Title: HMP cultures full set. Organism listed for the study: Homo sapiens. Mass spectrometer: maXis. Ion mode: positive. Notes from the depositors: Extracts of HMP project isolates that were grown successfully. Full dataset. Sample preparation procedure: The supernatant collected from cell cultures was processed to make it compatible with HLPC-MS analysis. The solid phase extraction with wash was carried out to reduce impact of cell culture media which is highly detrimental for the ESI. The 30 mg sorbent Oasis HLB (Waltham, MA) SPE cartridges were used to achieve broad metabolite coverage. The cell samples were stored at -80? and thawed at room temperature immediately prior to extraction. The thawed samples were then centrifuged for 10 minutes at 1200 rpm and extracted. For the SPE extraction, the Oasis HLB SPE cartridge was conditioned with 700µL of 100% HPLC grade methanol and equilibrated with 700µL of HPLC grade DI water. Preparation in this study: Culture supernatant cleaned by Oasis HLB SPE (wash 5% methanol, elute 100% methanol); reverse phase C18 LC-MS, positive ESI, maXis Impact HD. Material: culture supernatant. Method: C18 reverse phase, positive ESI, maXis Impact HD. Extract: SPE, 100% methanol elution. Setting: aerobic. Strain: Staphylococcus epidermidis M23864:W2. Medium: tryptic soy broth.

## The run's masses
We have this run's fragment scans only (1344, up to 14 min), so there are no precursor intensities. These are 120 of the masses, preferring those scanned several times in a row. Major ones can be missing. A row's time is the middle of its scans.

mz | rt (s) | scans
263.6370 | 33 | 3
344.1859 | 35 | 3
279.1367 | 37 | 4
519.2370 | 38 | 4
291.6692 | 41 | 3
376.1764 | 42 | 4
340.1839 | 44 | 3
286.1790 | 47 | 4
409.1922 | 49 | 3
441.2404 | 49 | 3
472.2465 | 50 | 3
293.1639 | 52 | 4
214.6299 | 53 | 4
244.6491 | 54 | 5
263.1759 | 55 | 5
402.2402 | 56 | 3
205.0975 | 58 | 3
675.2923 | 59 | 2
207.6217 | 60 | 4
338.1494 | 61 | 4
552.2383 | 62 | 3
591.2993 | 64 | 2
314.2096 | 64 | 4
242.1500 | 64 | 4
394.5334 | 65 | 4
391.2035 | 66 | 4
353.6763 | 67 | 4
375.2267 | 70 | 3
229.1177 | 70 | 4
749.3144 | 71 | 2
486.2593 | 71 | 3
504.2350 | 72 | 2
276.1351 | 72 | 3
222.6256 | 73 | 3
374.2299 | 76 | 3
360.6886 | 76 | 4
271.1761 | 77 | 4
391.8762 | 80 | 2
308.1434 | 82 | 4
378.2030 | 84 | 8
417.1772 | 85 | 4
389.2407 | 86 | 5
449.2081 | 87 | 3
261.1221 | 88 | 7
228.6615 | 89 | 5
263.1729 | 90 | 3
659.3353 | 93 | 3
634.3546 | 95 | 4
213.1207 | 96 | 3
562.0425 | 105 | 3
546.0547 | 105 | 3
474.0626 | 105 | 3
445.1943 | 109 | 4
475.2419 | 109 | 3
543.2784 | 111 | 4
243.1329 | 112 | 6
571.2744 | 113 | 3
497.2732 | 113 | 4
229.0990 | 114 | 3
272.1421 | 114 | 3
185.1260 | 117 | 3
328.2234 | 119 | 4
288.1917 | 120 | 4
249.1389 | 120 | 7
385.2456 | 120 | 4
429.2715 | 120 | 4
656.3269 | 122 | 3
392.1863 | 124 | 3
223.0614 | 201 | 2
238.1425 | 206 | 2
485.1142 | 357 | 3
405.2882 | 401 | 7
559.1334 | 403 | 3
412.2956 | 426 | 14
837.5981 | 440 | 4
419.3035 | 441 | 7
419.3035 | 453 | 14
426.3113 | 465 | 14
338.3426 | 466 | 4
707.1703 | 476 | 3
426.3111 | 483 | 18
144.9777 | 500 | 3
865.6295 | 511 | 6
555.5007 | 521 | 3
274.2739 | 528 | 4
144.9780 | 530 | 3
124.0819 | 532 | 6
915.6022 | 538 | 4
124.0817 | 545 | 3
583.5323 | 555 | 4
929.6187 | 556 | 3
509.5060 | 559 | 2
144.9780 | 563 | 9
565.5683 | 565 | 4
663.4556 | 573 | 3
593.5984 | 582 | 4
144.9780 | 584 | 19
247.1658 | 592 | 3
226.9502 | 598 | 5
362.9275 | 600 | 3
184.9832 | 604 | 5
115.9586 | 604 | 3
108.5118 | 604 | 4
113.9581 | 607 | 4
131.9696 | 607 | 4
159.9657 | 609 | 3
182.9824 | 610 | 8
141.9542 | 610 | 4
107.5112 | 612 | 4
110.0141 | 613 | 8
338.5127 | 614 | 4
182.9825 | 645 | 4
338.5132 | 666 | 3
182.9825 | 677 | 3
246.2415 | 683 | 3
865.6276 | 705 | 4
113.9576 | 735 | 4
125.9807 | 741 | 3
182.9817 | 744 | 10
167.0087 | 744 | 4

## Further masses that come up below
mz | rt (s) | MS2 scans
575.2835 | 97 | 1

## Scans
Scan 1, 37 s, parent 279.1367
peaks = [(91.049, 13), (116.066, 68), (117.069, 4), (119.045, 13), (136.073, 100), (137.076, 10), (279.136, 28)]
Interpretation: [M+H]+ of C14H18N2O4; probably tyrosyl-proline, NC(Cc1ccc(O)cc1)C(=O)N1CCCC1C(=O)O or a near isomer. (p = 0.87)

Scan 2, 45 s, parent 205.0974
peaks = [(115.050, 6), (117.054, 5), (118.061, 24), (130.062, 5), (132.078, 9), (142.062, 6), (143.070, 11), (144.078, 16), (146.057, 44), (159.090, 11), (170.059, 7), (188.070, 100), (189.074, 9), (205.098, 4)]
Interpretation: Fragments: 188.070 C11H10NO2+, 170.059 C11H8NO+, 115.050 C4H7N2O2+. C11H12N2O2, seen as [M+H]+. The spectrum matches Tryptophan, NC(Cc1c[nH]c2ccccc12)C(=O)O (MSI level 2). No standard was run, so an isomer is possible.

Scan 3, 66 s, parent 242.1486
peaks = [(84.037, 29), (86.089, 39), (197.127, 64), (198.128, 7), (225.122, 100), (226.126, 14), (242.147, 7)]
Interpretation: Assigned product ions: 225.122 C11H17N2O3+, 197.127 C10H17N2O2+. Likely formula C11H19N3O3 ([M+H]+, ion C11H20N3O3+). (p = 0.75)

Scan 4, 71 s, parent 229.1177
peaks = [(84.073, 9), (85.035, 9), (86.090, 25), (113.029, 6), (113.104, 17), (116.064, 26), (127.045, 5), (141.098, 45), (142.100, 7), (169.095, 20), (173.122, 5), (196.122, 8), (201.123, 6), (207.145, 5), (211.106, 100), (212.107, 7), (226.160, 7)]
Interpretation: Peaks explained: 211.106 C10H15N2O3+, 201.123 C9H17N2O3+. Likely formula C10H16N2O4 ([M+H]+, ion C10H17N2O4+).

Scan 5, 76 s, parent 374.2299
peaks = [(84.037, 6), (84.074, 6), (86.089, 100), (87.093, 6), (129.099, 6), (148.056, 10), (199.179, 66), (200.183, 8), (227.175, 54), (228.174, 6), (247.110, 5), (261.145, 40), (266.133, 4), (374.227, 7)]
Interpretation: Likely formula C17H31N3O6 ([M+H]+, ion C17H32N3O6+). (p = 0.93).
Chance of each structure for C17H31N3O6 [M+H]+: Leu-Leu-Glu, CC(C)CC(N)C(=O)NC(CC(C)C)C(=O)NC(CCC(=O)O)C(=O)O, p=0.11; Ile-Leu-Glu, CCC(C)C(N)C(=O)NC(CC(C)C)C(=O)NC(CCC(=O)O)C(=O)O, p=0.08; Leu-Ile-Glu, CCC(C)C(NC(=O)C(N)CC(C)C)C(=O)NC(CCC(=O)O)C(=O)O, p=0.04; Ile-Ile-Glu, CCC(C)C(N)C(=O)NC(C(=O)NC(CCC(=O)O)C(=O)O)C(C)CC, p=0.04; other, p=0.73

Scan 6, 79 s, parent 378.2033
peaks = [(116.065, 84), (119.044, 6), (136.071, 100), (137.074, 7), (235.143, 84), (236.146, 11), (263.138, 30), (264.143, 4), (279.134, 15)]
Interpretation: Likely formula C19H27N3O5 ([M+H]+, ion C19H28N3O5+). (p = 0.99).
Chance of each structure for C19H27N3O5 [M+H]+: Tyr-Val-Pro, CC(C)C(NC(=O)C(N)Cc1ccc(O)cc1)C(=O)N1CCCC1C(=O)O, p=0.15; Val-Tyr-Pro, CC(C)C(N)C(=O)NC(Cc1ccc(O)cc1)C(=O)N1CCCC1C(=O)O, p=0.07; other, p=0.78

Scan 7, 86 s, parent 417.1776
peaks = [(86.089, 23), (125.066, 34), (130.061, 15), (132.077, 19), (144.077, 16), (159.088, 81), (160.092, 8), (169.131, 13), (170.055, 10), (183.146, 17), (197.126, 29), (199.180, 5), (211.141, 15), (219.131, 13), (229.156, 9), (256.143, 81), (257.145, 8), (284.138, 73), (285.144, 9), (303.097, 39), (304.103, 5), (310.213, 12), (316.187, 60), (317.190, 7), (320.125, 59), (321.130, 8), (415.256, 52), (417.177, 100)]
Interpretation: [M+H]+ of C20H24N4O6; probably O=C(O)CC(NC(=O)C(Cc1c[nH]c2ccccc12)NC(=O)C1CCCN1)C(=O)O or a near isomer. (p = 0.77)

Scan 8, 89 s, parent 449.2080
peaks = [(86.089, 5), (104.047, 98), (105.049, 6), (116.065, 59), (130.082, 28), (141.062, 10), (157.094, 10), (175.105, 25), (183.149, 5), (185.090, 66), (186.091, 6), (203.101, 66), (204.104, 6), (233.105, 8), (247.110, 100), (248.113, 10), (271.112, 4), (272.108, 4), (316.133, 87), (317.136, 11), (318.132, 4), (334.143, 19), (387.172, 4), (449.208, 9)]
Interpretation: [M+H]+ of C18H32N4O7S; a weak lead is CSCCC(NC(=O)C(NC(=O)C(N)C(C)O)C(C)O)C(=O)N1CCCC1C(=O)O or something close to it. (p = 0.58)

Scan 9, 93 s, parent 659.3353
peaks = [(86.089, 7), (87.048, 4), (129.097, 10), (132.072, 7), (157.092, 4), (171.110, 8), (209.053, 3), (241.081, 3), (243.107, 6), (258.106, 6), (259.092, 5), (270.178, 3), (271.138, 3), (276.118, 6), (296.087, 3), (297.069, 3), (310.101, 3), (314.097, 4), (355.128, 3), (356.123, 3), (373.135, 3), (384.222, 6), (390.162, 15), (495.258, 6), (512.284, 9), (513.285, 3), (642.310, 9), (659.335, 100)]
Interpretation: Assigned ions: 642.310 C27H44N7O11+, 373.135 C14H21N4O8+, 270.178 C8H24N5O5+. Likely formula C27H46N8O11 ([M+H]+, ion C27H47N8O11+). (p = 0.94)

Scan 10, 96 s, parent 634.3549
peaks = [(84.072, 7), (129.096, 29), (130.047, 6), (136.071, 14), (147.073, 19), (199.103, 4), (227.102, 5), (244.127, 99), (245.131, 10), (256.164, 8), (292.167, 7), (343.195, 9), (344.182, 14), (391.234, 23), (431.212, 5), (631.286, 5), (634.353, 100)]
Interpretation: Likely formula C30H47N7O8 ([M+H]+, ion C30H48N7O8+). (p = 0.91).
Chance of each structure for C30H47N7O8 [M+H]+: CC(C)C(NC(=O)C(CCCCN)NC(=O)C(N)Cc1ccc(O)cc1)C(=O)N1CCCC1C(=O)NC(CCC(N)=O)C(=O)O (in silico), p=0.21; CC(C)C(NC(=O)C(Cc1ccc(O)cc1)NC(=O)C(N)CCCCN)C(=O)N1CCCC1C(=O)NC(CCC(N)=O)C(=O)O (in silico), p=0.04; other, p=0.75

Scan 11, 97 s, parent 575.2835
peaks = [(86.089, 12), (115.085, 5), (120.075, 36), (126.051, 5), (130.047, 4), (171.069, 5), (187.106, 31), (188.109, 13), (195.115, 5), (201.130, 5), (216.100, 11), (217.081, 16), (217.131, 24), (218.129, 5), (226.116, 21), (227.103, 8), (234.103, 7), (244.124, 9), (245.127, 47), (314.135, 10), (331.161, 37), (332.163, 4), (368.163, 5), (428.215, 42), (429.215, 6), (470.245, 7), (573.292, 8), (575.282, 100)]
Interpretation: Fragment formulas: 470.245 C22H36N3O8+, 331.161 C13H23N4O6+, 314.135 C13H20N3O6+, 244.124 C5H18N5O6+, 234.103 C15H12N3+, 218.129 C12H16N3O+. [M+H]+ of C27H38N6O8; probably NC(=O)CCC(NC(=O)C1CCCN1C(=O)C1CCCN1C(=O)C(N)Cc1ccccc1)C(=O)NC(CO)C(=O)O or a near isomer. (p = 0.72) Likely class: Polypeptides.

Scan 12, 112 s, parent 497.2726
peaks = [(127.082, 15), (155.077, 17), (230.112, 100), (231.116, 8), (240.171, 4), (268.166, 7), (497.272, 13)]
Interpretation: [M+H]+ of C22H36N6O7; a weak lead is CCC(C)C(NC(=O)C1CCCN1C(=O)CN)C(=O)N1CCCC1C(=O)NC(CC(N)=O)C(=O)O or something close to it. (p = 0.52)

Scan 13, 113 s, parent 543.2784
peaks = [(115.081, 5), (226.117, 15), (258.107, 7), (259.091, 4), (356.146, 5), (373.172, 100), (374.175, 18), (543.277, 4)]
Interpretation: Likely formula C23H38N6O9 ([M+H]+, ion C23H39N6O9+). (p = 1.00).
Chance of each structure for C23H38N6O9 [M+H]+: CCC(C)C(NC(=O)CN)C(=O)N1CCCC1C(=O)NC(CCC(N)=O)C(=O)NC(CCC(=O)O)C(=O)O (in silico), p=0.12; CC(C)CC(NC(=O)CN)C(=O)N1CCCC1C(=O)NC(CCC(N)=O)C(=O)NC(CCC(=O)O)C(=O)O (in silico), p=0.09; other, p=0.79

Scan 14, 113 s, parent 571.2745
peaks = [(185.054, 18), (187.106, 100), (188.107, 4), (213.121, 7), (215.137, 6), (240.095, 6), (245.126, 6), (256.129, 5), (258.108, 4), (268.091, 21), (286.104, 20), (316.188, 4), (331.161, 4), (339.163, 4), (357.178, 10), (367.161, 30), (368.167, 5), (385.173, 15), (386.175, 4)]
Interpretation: Fragment formulas: 268.091 C11H14N3O5+, 258.108 C10H16N3O5+, 256.129 C11H18N3O4+. Likely formula C24H38N6O10 ([M+H]+, ion C24H39N6O10+). (p = 0.80)

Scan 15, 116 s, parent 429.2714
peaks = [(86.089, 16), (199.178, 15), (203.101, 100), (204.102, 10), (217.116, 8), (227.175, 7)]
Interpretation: Likely formula C20H36N4O6 ([M+H]+, ion C20H37N4O6+). (p = 0.97).
Chance of each structure for C20H36N4O6 [M+H]+: CCC(C)C(NC(=O)C(N)CC(C)C)C(=O)N1CCCC1C(=O)NC(CO)C(=O)O (in silico), p=0.04; CCC(C)C(N)C(=O)NC(C(=O)N1CCCC1C(=O)NC(CO)C(=O)O)C(C)CC (in silico), p=0.03; CCC(C)C(N)C(=O)NC(CC(C)C)C(=O)N1CCCC1C(=O)NC(CO)C(=O)O (in silico), p=0.03; other, p=0.90

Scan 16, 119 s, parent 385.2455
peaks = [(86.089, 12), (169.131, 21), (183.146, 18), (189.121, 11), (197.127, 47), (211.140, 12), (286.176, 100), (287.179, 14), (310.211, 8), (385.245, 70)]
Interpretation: Assigned ions: 286.176 C13H24N3O4+, 211.140 C6H19N4O4+, 197.127 C10H17N2O2+. Likely formula C18H32N4O5 ([M+H]+, ion C18H33N4O5+). (p = 0.99).
Chance of each structure for C18H32N4O5 [M+H]+: CC(C)CC(NC(=O)C1CCCN1C(=O)C(N)C(C)C)C(=O)NCC(=O)O (in silico), p=0.07; CCC(C)C(NC(=O)C1CCCN1C(=O)C(N)C(C)C)C(=O)NCC(=O)O (in silico), p=0.04; other, p=0.89

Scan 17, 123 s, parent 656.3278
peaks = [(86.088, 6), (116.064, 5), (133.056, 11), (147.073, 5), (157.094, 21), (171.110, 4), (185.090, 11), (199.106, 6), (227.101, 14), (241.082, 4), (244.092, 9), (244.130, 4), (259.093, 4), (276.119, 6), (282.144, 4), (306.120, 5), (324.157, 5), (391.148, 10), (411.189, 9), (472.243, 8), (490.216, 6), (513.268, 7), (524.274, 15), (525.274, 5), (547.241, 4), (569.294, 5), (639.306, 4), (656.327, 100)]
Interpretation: Likely formula C28H45N7O11 ([M+H]+, ion C28H46N7O11+). (p = 0.77).
Chance of each structure for C28H45N7O11 [M+H]+: CCC(C)C(NC(=O)C(CCC(=O)O)NC(=O)C1CCCN1C(=O)C1CCCN1C(=O)C(N)CO)C(=O)NC(CC(N)=O)C(=O)O, p=0.18; other, p=0.82

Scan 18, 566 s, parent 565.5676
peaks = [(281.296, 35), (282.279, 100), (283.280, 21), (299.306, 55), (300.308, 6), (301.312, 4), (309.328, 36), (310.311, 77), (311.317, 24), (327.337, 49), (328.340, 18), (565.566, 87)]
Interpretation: [M+H]+ of C36H72N2O2; probably N-[2-(hexadecanoylamino)ethyl]octadecanamide, CCCCCCCCCCCCCCCCCC(=O)NCCNC(=O)CCCCCCCCCCCCCCC or a near isomer. (p = 0.73) Likely class: Fatty Acyls.

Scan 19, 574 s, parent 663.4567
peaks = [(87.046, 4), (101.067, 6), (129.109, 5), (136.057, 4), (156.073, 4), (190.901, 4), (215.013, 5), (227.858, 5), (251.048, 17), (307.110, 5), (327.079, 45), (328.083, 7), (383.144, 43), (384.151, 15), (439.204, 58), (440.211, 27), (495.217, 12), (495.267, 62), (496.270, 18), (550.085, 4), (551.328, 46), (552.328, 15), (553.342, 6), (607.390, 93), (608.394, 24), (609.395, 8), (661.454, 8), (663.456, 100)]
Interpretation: [M+H]+ of C42H63O4P. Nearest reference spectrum Tris(2,4-di-tert-butylphenyl)phosphate, c1cc(OP(=O)(Oc2ccc(C(C)(C)C)cc2C(C)(C)C)Oc2ccc(C(C)(C)C)cc2C(C)(C)C)c(C(C)(C)C)cc1C(C)(C)C; the fit is partial, so an isomer is as likely.

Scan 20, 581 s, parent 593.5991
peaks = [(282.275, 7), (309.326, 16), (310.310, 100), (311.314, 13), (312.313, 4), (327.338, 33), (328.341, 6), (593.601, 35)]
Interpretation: [M+H]+ of C38H76N2O2; probably CCCCCCCCCCCCCCCCCC(=O)NCCNC(=O)CCCCCCCCCCCCCCCCC or a near isomer. (p = 0.73)

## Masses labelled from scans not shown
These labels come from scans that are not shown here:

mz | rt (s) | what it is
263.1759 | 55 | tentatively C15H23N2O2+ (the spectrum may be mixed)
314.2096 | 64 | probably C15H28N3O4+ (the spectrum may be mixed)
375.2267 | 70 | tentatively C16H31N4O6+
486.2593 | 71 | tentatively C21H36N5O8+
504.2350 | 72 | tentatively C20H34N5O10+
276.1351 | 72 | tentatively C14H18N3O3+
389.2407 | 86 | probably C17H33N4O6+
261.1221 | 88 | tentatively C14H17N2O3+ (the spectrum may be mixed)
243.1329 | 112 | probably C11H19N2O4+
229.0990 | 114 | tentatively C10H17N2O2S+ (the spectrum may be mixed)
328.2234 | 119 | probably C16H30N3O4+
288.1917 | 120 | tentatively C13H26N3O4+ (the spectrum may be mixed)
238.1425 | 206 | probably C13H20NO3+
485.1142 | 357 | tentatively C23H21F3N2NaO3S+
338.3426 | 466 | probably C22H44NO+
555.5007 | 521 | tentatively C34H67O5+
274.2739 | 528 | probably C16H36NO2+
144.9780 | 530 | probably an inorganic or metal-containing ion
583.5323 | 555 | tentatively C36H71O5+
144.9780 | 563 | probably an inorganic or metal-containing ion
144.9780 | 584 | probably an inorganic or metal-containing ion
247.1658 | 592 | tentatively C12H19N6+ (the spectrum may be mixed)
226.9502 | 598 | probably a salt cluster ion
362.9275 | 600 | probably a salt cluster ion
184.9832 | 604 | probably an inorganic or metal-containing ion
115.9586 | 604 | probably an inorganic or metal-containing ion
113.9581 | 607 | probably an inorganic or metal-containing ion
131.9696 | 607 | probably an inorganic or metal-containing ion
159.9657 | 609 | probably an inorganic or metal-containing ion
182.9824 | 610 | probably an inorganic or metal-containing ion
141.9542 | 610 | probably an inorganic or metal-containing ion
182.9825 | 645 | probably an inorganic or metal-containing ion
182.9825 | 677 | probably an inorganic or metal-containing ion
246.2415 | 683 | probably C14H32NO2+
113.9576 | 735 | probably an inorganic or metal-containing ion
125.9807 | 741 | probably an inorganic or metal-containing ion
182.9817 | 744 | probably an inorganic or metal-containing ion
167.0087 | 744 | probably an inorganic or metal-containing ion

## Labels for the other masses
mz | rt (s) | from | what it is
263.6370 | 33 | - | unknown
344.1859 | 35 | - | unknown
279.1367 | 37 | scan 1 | likely tyrosyl-proline or an isomer, C14H18N2O4 [M+H]+
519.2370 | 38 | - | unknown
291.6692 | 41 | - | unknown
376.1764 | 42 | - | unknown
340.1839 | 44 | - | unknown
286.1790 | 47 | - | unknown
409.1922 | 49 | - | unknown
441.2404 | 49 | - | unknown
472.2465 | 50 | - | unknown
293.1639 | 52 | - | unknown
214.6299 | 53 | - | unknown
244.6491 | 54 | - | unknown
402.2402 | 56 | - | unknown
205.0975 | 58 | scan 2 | putatively Tryptophan, C11H12N2O2 [M+H]+
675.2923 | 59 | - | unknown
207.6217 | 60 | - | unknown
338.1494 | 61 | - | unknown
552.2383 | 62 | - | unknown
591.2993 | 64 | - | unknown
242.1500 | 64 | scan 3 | probably C11H19N3O3 [M+H]+
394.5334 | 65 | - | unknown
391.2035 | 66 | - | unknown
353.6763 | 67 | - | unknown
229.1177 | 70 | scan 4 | probably C10H16N2O4 [M+H]+
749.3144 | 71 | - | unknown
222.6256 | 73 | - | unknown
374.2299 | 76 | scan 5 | probably C17H31N3O6 [M+H]+
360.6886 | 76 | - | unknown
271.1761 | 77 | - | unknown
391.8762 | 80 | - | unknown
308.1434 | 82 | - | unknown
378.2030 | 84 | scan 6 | probably C19H27N3O5 [M+H]+
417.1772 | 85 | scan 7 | likely O=C(O)CC(NC(=O)C(Cc1c[nH]c2ccccc12)NC(=O)C1CCCN1)C(=O)O or an isomer, C20H24N4O6 [M+H]+
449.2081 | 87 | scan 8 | tentatively CSCCC(NC(=O)C(NC(=O)C(N)C(C)O)C(C)O)C(=O)N1CCCC1C(=O)O or an isomer, C18H32N4O7S [M+H]+
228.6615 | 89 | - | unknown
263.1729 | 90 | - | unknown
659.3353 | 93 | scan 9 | probably C27H46N8O11 [M+H]+
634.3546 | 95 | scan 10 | probably C30H47N7O8 [M+H]+
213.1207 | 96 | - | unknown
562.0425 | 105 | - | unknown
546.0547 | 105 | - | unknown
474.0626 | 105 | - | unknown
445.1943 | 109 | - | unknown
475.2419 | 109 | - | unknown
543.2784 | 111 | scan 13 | probably C23H38N6O9 [M+H]+
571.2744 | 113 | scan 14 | probably C24H38N6O10 [M+H]+
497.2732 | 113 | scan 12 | tentatively CCC(C)C(NC(=O)C1CCCN1C(=O)CN)C(=O)N1CCCC1C(=O)NC(CC(N)=O)C(=O)O or an isomer, C22H36N6O7 [M+H]+
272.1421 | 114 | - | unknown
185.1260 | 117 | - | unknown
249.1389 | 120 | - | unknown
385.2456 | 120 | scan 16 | probably C18H32N4O5 [M+H]+
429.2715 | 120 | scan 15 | probably C20H36N4O6 [M+H]+
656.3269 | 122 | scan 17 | probably C28H45N7O11 [M+H]+
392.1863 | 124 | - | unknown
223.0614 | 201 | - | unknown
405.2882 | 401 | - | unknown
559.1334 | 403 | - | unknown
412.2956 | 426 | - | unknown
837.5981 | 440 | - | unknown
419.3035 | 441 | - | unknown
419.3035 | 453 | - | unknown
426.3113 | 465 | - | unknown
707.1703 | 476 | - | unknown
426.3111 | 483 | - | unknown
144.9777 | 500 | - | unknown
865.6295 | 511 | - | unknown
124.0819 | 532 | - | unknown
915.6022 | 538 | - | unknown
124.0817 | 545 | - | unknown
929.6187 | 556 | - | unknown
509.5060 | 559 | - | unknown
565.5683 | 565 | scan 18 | likely N-[2-(hexadecanoylamino)ethyl]octadecanamide or an isomer, C36H72N2O2 [M+H]+, usually a lab contaminant
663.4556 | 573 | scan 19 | tentatively Tris(2,4-di-tert-butylphenyl)phosphate or an isomer, C42H63O4P [M+H]+, usually a lab contaminant
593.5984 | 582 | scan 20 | likely CCCCCCCCCCCCCCCCCC(=O)NCCNC(=O)CCCCCCCCCCCCCCCCC or an isomer, C38H76N2O2 [M+H]+, usually a lab contaminant
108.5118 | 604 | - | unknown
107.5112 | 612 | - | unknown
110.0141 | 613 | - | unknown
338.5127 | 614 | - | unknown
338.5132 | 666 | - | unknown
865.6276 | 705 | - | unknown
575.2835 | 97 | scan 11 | likely NC(=O)CCC(NC(=O)C1CCCN1C(=O)C1CCCN1C(=O)C(N)Cc1ccccc1)C(=O)NC(CO)C(=O)O or an isomer, C27H38N6O8 [M+H]+

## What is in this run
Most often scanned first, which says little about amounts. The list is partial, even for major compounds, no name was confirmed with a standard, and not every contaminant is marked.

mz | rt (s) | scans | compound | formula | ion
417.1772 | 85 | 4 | likely O=C(O)CC(NC(=O)C(Cc1c[nH]c2ccccc12)NC(=O)C1CCCN1)C(=O)O or an isomer | C20H24N4O6 | [M+H]+
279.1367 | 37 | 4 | likely tyrosyl-proline or an isomer | C14H18N2O4 | [M+H]+
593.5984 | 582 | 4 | likely CCCCCCCCCCCCCCCCCC(=O)NCCNC(=O)CCCCCCCCCCCCCCCCC or an isomer, usually a lab contaminant | C38H76N2O2 | [M+H]+
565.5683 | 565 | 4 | likely N-[2-(hexadecanoylamino)ethyl]octadecanamide or an isomer, usually a lab contaminant | C36H72N2O2 | [M+H]+
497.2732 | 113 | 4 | tentatively CCC(C)C(NC(=O)C1CCCN1C(=O)CN)C(=O)N1CCCC1C(=O)NC(CC(N)=O)C(=O)O or an isomer | C22H36N6O7 | [M+H]+
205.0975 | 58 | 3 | putatively Tryptophan | C11H12N2O2 | [M+H]+
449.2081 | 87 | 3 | tentatively CSCCC(NC(=O)C(NC(=O)C(N)C(C)O)C(C)O)C(=O)N1CCCC1C(=O)O or an isomer | C18H32N4O7S | [M+H]+
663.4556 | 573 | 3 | tentatively Tris(2,4-di-tert-butylphenyl)phosphate or an isomer, usually a lab contaminant | C42H63O4P | [M+H]+
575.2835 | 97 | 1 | likely NC(=O)CCC(NC(=O)C1CCCN1C(=O)C1CCCN1C(=O)C(N)Cc1ccccc1)C(=O)NC(CO)C(=O)O or an isomer | C27H38N6O8 | [M+H]+